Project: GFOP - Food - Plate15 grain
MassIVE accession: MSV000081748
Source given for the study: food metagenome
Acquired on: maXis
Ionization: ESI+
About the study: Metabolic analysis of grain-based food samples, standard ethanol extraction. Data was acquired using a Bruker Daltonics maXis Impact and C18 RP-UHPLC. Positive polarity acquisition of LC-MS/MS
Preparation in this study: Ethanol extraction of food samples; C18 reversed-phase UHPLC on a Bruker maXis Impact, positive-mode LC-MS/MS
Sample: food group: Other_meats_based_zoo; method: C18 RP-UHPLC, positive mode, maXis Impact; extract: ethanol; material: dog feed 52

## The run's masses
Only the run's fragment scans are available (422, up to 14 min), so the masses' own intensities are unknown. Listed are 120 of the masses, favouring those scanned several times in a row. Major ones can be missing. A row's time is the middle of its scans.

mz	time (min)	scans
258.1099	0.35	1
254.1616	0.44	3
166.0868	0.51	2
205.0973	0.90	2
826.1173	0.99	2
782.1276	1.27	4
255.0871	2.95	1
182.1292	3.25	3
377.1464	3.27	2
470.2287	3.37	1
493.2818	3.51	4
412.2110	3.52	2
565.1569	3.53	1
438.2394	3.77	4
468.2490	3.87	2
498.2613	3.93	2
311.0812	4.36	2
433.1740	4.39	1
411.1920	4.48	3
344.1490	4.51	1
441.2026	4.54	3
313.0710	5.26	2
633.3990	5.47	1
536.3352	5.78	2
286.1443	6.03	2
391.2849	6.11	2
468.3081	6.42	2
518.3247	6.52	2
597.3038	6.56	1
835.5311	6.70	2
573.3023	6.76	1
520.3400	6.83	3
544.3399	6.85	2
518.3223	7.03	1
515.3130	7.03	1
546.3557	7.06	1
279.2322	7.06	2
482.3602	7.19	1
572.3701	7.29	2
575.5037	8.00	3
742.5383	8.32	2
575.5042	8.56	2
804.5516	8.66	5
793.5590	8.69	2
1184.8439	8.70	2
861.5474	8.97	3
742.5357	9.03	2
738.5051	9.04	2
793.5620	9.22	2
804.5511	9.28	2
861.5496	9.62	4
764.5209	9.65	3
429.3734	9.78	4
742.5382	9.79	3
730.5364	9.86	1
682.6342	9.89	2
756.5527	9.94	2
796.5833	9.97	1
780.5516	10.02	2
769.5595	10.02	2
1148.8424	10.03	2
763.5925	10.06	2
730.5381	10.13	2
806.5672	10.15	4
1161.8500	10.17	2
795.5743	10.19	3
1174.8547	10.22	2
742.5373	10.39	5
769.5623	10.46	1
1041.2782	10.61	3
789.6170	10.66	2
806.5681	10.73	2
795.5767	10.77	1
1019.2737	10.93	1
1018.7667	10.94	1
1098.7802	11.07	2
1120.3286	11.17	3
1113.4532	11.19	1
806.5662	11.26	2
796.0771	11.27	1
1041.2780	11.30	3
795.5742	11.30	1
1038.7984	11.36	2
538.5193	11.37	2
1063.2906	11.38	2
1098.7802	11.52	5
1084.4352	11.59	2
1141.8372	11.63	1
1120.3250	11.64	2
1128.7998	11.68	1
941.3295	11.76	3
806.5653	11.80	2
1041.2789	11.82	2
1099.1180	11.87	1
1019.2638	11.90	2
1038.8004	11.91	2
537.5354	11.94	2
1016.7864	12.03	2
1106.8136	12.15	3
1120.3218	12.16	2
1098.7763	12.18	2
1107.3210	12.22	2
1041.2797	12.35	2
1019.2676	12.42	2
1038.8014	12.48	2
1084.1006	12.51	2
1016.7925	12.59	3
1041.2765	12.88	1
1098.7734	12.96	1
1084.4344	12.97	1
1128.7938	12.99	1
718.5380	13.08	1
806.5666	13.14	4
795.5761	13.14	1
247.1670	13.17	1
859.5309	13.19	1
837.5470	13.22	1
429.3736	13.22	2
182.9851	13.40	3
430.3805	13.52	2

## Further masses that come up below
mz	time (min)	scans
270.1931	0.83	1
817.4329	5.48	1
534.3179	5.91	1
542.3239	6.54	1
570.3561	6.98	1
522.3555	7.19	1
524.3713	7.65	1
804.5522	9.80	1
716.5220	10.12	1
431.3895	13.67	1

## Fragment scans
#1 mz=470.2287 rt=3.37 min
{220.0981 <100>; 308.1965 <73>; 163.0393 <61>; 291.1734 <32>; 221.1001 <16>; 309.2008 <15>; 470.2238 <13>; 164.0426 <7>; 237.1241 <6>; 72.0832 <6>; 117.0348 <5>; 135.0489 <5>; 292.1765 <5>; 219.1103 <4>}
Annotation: [M+H]+ of C25H31N3O6; a weak lead is NCCCN(CCCCNC(=O)C=Cc1ccc(O)c(O)c1)C(=O)C=Cc1ccc(O)c(O)c1 or something close to it.
Fragment ions: m/z 163.0393 C9H7O3+ | m/z 220.0981 C12H14NO3+ | m/z 237.1241 C12H17N2O3+ | m/z 291.1734 C19H21N3+• | m/z 308.1965 C16H26N3O3+

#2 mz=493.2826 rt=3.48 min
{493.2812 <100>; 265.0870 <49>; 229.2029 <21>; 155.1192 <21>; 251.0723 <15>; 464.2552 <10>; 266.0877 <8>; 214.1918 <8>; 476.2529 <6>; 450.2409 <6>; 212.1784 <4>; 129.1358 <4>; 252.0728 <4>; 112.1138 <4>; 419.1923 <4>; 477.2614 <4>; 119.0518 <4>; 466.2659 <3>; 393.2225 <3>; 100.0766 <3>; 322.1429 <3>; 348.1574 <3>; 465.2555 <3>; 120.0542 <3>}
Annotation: [M+H]+ of C28H36N4O4; a weak lead is O=C1C2c3cc(ccc3OC2c2ccc(O)cc2)C2CC(O)=NCCCN1CCCCNCCCN2 or something close to it.
Fragment ions: m/z 100.0766 C5H10NO+ | m/z 214.1918 C11H24N3O+ | m/z 229.2029 C11H25N4O+ | m/z 265.0870 C17H13O3+ | m/z 450.2409 C26H32N3O4+ (loss of C2H5N) | m/z 464.2552 C27H34N3O4+ (loss of CH3N) | m/z 493.2812 C28H37N4O4+ precursor
Structure candidates for C28H36N4O4 [M+H]+, most likely first: 0.35 O=C1C2c3cc(ccc3OC2c2ccc(O)cc2)C2CC(O)=NCCCN1CCCCNCCCN2 | 0.12 O=C1CC2NCCCNCCCCN(CCCN1)C(=O)C=Cc1ccc(O)c(c1)Oc1ccc2cc1 | 0.11 O=C1CC2NCCCNCCCCN(CCCN1)C(=O)C1c3c(cccc32)OC1c1ccc(O)cc1 | 0.06 O=C1CC2NCCCCNCCCN(CCCN1)C(=O)C1c3cc2ccc3OC1c1ccc(O)cc1 | 0.36 something else

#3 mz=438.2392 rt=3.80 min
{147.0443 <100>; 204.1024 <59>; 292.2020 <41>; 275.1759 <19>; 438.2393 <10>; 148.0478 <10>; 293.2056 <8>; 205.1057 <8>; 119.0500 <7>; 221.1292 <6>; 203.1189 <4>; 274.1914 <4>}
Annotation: C25H31N3O4, seen as [M+H]+. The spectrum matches Dicoumaroyl Spermidine, N(CCCCNCCCNC(=O)C=Cc1ccc(O)cc1)C(=O)C=Cc1ccc(O)cc1 (MSI level 2).
Fragment ions: m/z 119.0500 C8H7O+ from *C=Cc1ccc(O)cc1 | m/z 147.0443 C9H7O2+ coumaroyl acylium | m/z 203.1189 C12H15N2O+ | m/z 204.1024 C12H14NO2+ from *CCCNC(=O)C=Cc1ccc(O)cc1 | m/z 221.1292 C12H17N2O2+ from *NCCCNC(=O)C=Cc1ccc(O)cc1 | m/z 274.1914 C16H24N3O+ | m/z 275.1759 C16H23N2O2+ | m/z 292.2020 C16H26N3O2+ | m/z 438.2393 C25H32N3O4+ precursor

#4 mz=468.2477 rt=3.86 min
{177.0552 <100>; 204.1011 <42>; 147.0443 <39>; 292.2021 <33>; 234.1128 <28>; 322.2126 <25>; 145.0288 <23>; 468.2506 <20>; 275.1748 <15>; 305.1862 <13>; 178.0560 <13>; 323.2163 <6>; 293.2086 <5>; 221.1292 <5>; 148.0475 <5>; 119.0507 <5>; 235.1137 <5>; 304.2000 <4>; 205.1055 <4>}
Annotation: [M+H]+ of C26H33N3O5; a weak lead is COc1cc(C=CC(=O)NCCCCN(CCCN)C(=O)C=Cc2ccc(O)cc2)ccc1O or something close to it.
Fragment ions: m/z 145.0288 C9H5O2+ | m/z 147.0443 C9H7O2+ | m/z 177.0552 C10H9O3+ | m/z 221.1292 C12H17N2O2+ | m/z 234.1128 C13H16NO3+ | m/z 275.1748 C16H23N2O2+ | m/z 292.2021 C16H26N3O2+ | m/z 305.1862 C17H25N2O3+ | m/z 322.2126 C17H28N3O3+ | m/z 468.2506 C26H34N3O5+ precursor
Structure candidates for C26H33N3O5 [M+H]+, most likely first: 0.12 COc1cc(C=CC(=O)NCCCCN(CCCN)C(=O)C=Cc2ccc(O)cc2)ccc1O | 0.11 COc1cc(C=CC(=O)NCCCCNCCCNC(=O)C=Cc2ccc(O)cc2)ccc1O | 0.10 COc1cc(C=CC(=O)N(CCCCN)CCCNC(=O)C=Cc2ccc(O)cc2)ccc1O | 0.05 COc1cc(C=CC(=O)NCCCNCCCCNC(=O)C=Cc2ccc(O)cc2)ccc1O | 0.62 something else

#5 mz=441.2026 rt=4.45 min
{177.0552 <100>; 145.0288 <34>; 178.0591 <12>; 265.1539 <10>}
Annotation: [M+H]+, C24H28N2O6, COc1cc(C=CC(=O)NCCCCNC(=O)C=Cc2ccc(O)c(OC)c2)ccc1O, Diferuloyl putrescine [level 2].
Fragment ions: m/z 145.0288 C9H5O2+ | m/z 177.0552 C10H9O3+ feruloyl acylium

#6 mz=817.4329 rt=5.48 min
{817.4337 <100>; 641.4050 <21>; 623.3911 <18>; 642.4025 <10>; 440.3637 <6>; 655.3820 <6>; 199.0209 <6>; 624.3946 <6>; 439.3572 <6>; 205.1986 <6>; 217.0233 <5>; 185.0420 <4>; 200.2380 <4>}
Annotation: Likely Wedelin, CC1(C)CCC2(C(=O)OC3OC(CO)C(O)C(O)C3O)CCC3(C)C(=CCC4C5(C)CCC(OC6OC(C(=O)O)C(O)C(O)C6O)C(C)(C)C5CCC43C)C2C1 or a close isomer (C42H66O14, [M+Na]+). Class: Prenol lipids.
Fragment ions: m/z 185.0420 C6H10NaO5+ | m/z 199.0209 C6H8NaO6+ | m/z 440.3637 C28H49NaO2+• | m/z 623.3911 C36H56NaO7+ | m/z 655.3820 C36H56NaO9+ | m/z 817.4337 C42H66NaO14+ precursor
Structure candidates for C42H66O14 [M+Na]+, most likely first: 0.21 Wedelin, CC1(C)CCC2(C(=O)OC3OC(CO)C(O)C(O)C3O)CCC3(C)C(=CCC4C5(C)CCC(OC6OC(C(=O)O)C(O)C(O)C6O)C(C)(C)C5CCC43C)C2C1 | 0.07 CC1CCC2(C(=O)OC3OC(CO)C(O)C(O)C3O)CCC3(C)C(=CCC4C5(C)CCC(OC6OC(C(=O)O)C(O)C(O)C6O)C(C)(C)C5CCC43C)C2C1C | 0.03 CC1(C(=O)OC2OC(CO)C(O)C(O)C2O)CCC2(C)CCC3(C)C(=CCC4C5(C)CCC(OC6OC(C(=O)O)C(O)C(O)C6O)C(C)(C)C5CCC43C)C2C1 | 0.69 something else

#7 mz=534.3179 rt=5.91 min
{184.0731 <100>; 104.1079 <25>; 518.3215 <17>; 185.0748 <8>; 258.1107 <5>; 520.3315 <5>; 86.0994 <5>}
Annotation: A weak lead: PC 18:2, C26H48NO8P, [M+H]+.
Fragment ions: m/z 104.1079 C5H14NO+ | m/z 184.0731 C5H15NO4P+ | m/z 258.1107 C8H21NO6P+

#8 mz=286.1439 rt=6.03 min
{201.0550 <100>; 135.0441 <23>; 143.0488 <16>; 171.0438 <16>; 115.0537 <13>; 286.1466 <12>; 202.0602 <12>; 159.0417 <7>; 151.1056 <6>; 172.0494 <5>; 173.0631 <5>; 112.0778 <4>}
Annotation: Neutral formula C17H19NO3 ([M+H]+); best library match Piperine, SMILES O=C(C=CC=Cc1ccc2c(c1)OCO2)N1CCCCC1.
Fragment ions: m/z 115.0537 C9H7+ | m/z 135.0441 C8H7O2+ | m/z 143.0488 C10H7O+ | m/z 171.0438 C11H7O2+ | m/z 201.0550 C12H9O3+ from *C(=O)C=CC=Cc1ccc2c(c1)OCO2 | m/z 286.1466 C17H20NO3+ precursor

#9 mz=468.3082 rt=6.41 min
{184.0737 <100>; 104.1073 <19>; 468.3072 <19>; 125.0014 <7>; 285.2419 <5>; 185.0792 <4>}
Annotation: Lipid: LPC 14:0 (C22H46NO7P, [M+H]+).
Fragment ions: m/z 104.1073 C5H14NO+ | m/z 184.0737 C5H15NO4P+ | m/z 285.2419 C17H33O3+ | m/z 468.3072 C22H47NO7P+ precursor

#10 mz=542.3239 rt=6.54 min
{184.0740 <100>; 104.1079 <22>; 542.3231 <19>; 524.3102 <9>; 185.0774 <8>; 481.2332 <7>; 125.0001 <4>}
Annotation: Level 3: LPC 20:5 | C28H48NO7P | [M+H]+.
Fragment ions: m/z 104.1079 C5H14NO+ | m/z 125.0001 C2H6O4P+ | m/z 184.0740 C5H15NO4P+ | m/z 542.3231 C28H49NO7P+ precursor

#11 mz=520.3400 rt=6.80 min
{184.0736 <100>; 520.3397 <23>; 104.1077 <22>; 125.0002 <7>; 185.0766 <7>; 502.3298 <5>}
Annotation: [M+H]+ of LPC 18:2, C26H50NO7P (rule-based lipid annotation).
Fragment ions: m/z 104.1077 C5H14NO+ | m/z 125.0002 C2H6O4P+ | m/z 184.0736 C5H15NO4P+ | m/z 502.3298 C26H49NO6P+ (loss of H2O) | m/z 520.3397 C26H51NO7P+ precursor

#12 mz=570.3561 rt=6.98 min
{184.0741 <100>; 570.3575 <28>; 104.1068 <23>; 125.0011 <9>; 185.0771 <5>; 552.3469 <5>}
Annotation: LPC 22:5, C30H52NO7P, [M+H]+; lysophosphatidylcholine by its class-specific fragments.
Fragment ions: m/z 104.1068 C5H14NO+ | m/z 125.0011 C2H6O4P+ | m/z 184.0741 C5H15NO4P+ | m/z 552.3469 C30H51NO6P+ (loss of H2O) | m/z 570.3575 C30H53NO7P+ precursor

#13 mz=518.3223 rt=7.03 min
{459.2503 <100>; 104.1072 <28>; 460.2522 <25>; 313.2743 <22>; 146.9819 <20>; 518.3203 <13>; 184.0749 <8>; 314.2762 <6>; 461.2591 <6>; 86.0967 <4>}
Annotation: Tentative: LPC 16:0 (C24H50NO7P, [M+Na]+).
Fragment ions: m/z 86.0967 C5H12N+ | m/z 104.1072 C5H14NO+ | m/z 146.9819 C2H5NaO4P+ | m/z 313.2743 C19H37O3+ | m/z 459.2503 C21H41NaO7P+ (loss of C3H9N) | m/z 518.3203 C24H50NNaO7P+ precursor

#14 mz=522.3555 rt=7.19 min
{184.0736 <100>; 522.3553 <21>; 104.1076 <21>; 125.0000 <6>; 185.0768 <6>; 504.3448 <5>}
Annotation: [M+H]+ of LPC 18:1, C26H52NO7P (rule-based lipid annotation).
Fragment ions: m/z 104.1076 C5H14NO+ | m/z 125.0000 C2H6O4P+ | m/z 184.0736 C5H15NO4P+ | m/z 504.3448 C26H51NO6P+ (loss of H2O) | m/z 522.3553 C26H53NO7P+ precursor

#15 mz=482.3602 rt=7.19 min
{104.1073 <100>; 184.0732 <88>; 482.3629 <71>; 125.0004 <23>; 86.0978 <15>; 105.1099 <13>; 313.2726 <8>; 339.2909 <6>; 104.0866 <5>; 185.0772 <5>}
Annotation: Likely the lipid LPC O-16:0 (C24H52NO6P, [M+H]+).
Fragment ions: m/z 104.1073 C5H14NO+ | m/z 125.0004 C2H6O4P+ | m/z 184.0732 C5H15NO4P+ | m/z 339.2909 C21H39O3+ | m/z 482.3629 C24H53NO6P+ precursor

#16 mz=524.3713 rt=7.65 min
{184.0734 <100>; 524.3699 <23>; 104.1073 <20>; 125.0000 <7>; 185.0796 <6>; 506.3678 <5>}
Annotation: [M+H]+ of LPC 18:0, C26H54NO7P (rule-based lipid annotation).
Fragment ions: m/z 104.1073 C5H14NO+ | m/z 125.0000 C2H6O4P+ | m/z 184.0734 C5H15NO4P+ | m/z 524.3699 C26H55NO7P+ precursor

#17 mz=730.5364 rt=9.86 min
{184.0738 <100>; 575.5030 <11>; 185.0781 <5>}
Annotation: phosphatidylcholine; PC 32:2; C40H76NO8P; [M+H]+.
Fragment ions: m/z 184.0738 C5H15NO4P+ | m/z 575.5030 C37H67O4+

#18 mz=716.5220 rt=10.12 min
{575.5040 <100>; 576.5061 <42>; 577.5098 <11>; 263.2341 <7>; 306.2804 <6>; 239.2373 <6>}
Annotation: Lipid: PE 34:2 (C39H74NO8P, [M+H]+).
Fragment ions: m/z 239.2373 C16H31O+ | m/z 306.2804 C20H36NO+ | m/z 575.5040 C37H67O4+

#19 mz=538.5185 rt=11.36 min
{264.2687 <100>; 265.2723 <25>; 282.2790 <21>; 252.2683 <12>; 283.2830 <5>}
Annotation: Lipid: Cer 18:1;O2/16:0 (C34H67NO3, [M+H]+).
Fragment ions: m/z 252.2683 C17H34N+ | m/z 264.2687 C18H34N+ | m/z 282.2790 C18H36NO+

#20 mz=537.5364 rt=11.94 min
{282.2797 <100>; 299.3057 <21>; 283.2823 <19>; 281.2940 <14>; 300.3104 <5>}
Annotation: [M+H]+ of C34H68N2O2; a weak lead is N-[2-(hexadecanoylamino)ethyl]hexadecanamide, CCCCCCCCCCCCCCCC(=O)NCCNC(=O)CCCCCCCCCCCCCCC or something close to it.
Fragment ions: m/z 282.2797 C18H36NO+ | m/z 299.3057 C18H39N2O+

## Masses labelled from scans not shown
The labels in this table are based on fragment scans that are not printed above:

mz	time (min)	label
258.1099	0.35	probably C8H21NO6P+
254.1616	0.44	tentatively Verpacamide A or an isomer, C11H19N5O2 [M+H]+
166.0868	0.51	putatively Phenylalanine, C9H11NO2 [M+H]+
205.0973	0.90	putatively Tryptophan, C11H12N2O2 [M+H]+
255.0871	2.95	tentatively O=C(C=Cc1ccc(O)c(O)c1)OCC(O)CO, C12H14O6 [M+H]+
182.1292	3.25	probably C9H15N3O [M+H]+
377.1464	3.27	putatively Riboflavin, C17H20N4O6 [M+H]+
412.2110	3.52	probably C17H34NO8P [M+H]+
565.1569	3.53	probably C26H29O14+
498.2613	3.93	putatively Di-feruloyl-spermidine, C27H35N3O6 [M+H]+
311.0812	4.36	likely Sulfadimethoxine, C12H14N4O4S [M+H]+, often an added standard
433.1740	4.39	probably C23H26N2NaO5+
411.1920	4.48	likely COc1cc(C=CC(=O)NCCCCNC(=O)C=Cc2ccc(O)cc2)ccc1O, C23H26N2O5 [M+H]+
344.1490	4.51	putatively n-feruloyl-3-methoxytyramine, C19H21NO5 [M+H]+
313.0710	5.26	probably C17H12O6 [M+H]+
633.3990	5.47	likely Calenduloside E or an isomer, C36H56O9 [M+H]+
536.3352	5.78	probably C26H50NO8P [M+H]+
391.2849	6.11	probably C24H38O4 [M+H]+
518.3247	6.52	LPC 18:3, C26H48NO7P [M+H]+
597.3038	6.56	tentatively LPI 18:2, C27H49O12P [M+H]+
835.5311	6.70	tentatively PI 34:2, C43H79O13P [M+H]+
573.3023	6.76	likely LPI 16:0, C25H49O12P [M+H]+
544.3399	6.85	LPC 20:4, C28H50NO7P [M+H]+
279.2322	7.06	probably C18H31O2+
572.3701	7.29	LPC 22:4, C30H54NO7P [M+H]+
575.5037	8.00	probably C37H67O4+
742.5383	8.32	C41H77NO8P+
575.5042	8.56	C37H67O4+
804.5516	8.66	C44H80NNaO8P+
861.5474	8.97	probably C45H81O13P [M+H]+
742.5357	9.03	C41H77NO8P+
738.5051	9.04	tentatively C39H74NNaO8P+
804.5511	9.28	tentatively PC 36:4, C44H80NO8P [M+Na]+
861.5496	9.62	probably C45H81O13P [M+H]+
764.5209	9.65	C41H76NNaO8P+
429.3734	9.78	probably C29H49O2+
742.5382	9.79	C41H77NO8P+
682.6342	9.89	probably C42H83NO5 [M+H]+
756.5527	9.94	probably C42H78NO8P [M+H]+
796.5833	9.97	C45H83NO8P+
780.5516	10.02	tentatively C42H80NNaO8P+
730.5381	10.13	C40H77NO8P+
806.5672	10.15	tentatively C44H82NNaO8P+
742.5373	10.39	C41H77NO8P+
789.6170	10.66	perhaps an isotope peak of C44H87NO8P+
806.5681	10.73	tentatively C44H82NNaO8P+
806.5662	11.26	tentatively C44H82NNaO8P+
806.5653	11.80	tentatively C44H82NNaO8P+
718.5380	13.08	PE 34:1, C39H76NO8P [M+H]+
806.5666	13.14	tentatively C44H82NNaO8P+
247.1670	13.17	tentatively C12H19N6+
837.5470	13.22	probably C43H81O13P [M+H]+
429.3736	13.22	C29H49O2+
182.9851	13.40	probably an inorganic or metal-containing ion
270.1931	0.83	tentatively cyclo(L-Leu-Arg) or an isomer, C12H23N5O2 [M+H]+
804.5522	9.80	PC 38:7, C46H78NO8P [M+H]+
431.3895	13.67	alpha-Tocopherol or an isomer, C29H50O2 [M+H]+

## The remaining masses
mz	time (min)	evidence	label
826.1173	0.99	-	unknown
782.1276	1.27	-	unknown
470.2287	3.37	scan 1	tentatively NCCCN(CCCCNC(=O)C=Cc1ccc(O)c(O)c1)C(=O)C=Cc1ccc(O)c(O)c1 or an isomer, C25H31N3O6 [M+H]+
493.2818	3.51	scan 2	tentatively O=C1C2c3cc(ccc3OC2c2ccc(O)cc2)C2CC(O)=NCCCN1CCCCNCCCN2 or an isomer, C28H36N4O4 [M+H]+
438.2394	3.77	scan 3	putatively Dicoumaroyl Spermidine, C25H31N3O4 [M+H]+
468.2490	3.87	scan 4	tentatively COc1cc(C=CC(=O)NCCCCN(CCCN)C(=O)C=Cc2ccc(O)cc2)ccc1O or an isomer, C26H33N3O5 [M+H]+
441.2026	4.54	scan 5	putatively Diferuloyl putrescine, C24H28N2O6 [M+H]+
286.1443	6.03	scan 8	putatively Piperine, C17H19NO3 [M+H]+
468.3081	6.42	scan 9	LPC 14:0, C22H46NO7P [M+H]+
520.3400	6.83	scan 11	LPC 18:2, C26H50NO7P [M+H]+
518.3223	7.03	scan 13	tentatively LPC 16:0 or an isomer, C24H50NO7P [M+Na]+
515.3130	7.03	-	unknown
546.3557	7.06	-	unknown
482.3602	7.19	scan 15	likely LPC O-16:0, C24H52NO6P [M+H]+
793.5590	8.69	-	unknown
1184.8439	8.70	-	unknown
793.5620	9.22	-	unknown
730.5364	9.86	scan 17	PC 32:2, C40H76NO8P [M+H]+
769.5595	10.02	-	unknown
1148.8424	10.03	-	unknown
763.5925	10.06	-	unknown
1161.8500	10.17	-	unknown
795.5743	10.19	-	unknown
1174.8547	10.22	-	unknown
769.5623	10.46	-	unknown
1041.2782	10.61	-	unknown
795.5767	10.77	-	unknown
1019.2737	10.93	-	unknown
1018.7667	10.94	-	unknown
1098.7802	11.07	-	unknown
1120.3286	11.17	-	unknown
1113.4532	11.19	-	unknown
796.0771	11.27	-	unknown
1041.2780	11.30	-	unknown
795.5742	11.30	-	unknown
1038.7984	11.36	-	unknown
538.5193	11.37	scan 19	Cer 18:1;O2/16:0, C34H67NO3 [M+H]+
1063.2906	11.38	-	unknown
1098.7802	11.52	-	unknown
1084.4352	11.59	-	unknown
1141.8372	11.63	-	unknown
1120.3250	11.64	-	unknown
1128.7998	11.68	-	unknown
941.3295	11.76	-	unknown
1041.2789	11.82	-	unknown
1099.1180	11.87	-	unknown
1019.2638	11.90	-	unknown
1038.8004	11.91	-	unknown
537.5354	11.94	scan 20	tentatively N-[2-(hexadecanoylamino)ethyl]hexadecanamide or an isomer, C34H68N2O2 [M+H]+, usually a lab contaminant
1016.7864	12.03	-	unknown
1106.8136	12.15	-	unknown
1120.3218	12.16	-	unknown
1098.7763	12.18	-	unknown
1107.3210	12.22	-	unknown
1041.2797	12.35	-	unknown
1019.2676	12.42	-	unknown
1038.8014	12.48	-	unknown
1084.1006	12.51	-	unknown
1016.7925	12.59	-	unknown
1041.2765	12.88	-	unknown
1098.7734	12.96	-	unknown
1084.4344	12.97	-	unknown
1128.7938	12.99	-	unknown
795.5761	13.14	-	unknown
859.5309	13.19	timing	probably [M+Na]+ of the molecule that gives 837.5470 (C43H81O13P)
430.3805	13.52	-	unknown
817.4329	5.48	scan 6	likely Wedelin or an isomer, C42H66O14 [M+Na]+
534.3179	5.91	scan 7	tentatively PC 18:2, C26H48NO8P [M+H]+
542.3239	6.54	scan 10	LPC 20:5, C28H48NO7P [M+H]+
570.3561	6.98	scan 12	LPC 22:5, C30H52NO7P [M+H]+
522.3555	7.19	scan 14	LPC 18:1, C26H52NO7P [M+H]+
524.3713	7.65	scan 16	LPC 18:0, C26H54NO7P [M+H]+
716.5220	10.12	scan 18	PE 34:2, C39H74NO8P [M+H]+

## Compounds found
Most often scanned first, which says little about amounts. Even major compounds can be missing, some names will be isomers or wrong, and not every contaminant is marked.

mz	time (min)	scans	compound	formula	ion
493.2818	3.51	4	tentatively O=C1C2c3cc(ccc3OC2c2ccc(O)cc2)C2CC(O)=NCCCN1CCCCNCCCN2 or an isomer	C28H36N4O4	[M+H]+
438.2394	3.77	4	putatively Dicoumaroyl Spermidine	C25H31N3O4	[M+H]+
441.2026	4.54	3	putatively Diferuloyl putrescine	C24H28N2O6	[M+H]+
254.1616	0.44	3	tentatively Verpacamide A or an isomer	C11H19N5O2	[M+H]+
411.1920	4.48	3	likely COc1cc(C=CC(=O)NCCCCNC(=O)C=Cc2ccc(O)cc2)ccc1O	C23H26N2O5	[M+H]+
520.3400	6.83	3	LPC 18:2	C26H50NO7P	[M+H]+
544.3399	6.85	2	LPC 20:4	C28H50NO7P	[M+H]+
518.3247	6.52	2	LPC 18:3	C26H48NO7P	[M+H]+
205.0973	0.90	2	putatively Tryptophan	C11H12N2O2	[M+H]+
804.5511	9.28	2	tentatively PC 36:4	C44H80NO8P	[M+Na]+
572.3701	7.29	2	LPC 22:4	C30H54NO7P	[M+H]+
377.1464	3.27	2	putatively Riboflavin	C17H20N4O6	[M+H]+
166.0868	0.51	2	putatively Phenylalanine	C9H11NO2	[M+H]+
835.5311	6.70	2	tentatively PI 34:2	C43H79O13P	[M+H]+
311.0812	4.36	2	likely Sulfadimethoxine, often an added standard	C12H14N4O4S	[M+H]+
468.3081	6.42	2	LPC 14:0	C22H46NO7P	[M+H]+
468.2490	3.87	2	tentatively COc1cc(C=CC(=O)NCCCCN(CCCN)C(=O)C=Cc2ccc(O)cc2)ccc1O or an isomer	C26H33N3O5	[M+H]+
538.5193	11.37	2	Cer 18:1;O2/16:0	C34H67NO3	[M+H]+
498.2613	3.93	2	putatively Di-feruloyl-spermidine	C27H35N3O6	[M+H]+
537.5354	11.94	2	tentatively N-[2-(hexadecanoylamino)ethyl]hexadecanamide or an isomer, usually a lab contaminant	C34H68N2O2	[M+H]+
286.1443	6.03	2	putatively Piperine	C17H19NO3	[M+H]+
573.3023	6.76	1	likely LPI 16:0	C25H49O12P	[M+H]+
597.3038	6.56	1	tentatively LPI 18:2	C27H49O12P	[M+H]+
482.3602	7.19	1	likely LPC O-16:0	C24H52NO6P	[M+H]+
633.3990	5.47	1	likely Calenduloside E or an isomer	C36H56O9	[M+H]+
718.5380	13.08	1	PE 34:1	C39H76NO8P	[M+H]+
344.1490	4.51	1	putatively n-feruloyl-3-methoxytyramine	C19H21NO5	[M+H]+
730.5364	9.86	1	PC 32:2	C40H76NO8P	[M+H]+
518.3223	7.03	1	tentatively LPC 16:0 or an isomer	C24H50NO7P	[M+Na]+
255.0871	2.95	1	tentatively O=C(C=Cc1ccc(O)c(O)c1)OCC(O)CO	C12H14O6	[M+H]+
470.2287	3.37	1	tentatively NCCCN(CCCCNC(=O)C=Cc1ccc(O)c(O)c1)C(=O)C=Cc1ccc(O)c(O)c1 or an isomer	C25H31N3O6	[M+H]+
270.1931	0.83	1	tentatively cyclo(L-Leu-Arg) or an isomer	C12H23N5O2	[M+H]+
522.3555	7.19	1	LPC 18:1	C26H52NO7P	[M+H]+
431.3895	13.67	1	alpha-Tocopherol or an isomer	C29H50O2	[M+H]+
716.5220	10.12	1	PE 34:2	C39H74NO8P	[M+H]+
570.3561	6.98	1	LPC 22:5	C30H52NO7P	[M+H]+
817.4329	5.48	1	likely Wedelin or an isomer	C42H66O14	[M+Na]+
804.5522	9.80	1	PC 38:7	C46H78NO8P	[M+H]+
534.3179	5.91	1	tentatively PC 18:2	C26H48NO8P	[M+H]+
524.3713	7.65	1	LPC 18:0	C26H54NO7P	[M+H]+
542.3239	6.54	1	LPC 20:5	C28H48NO7P	[M+H]+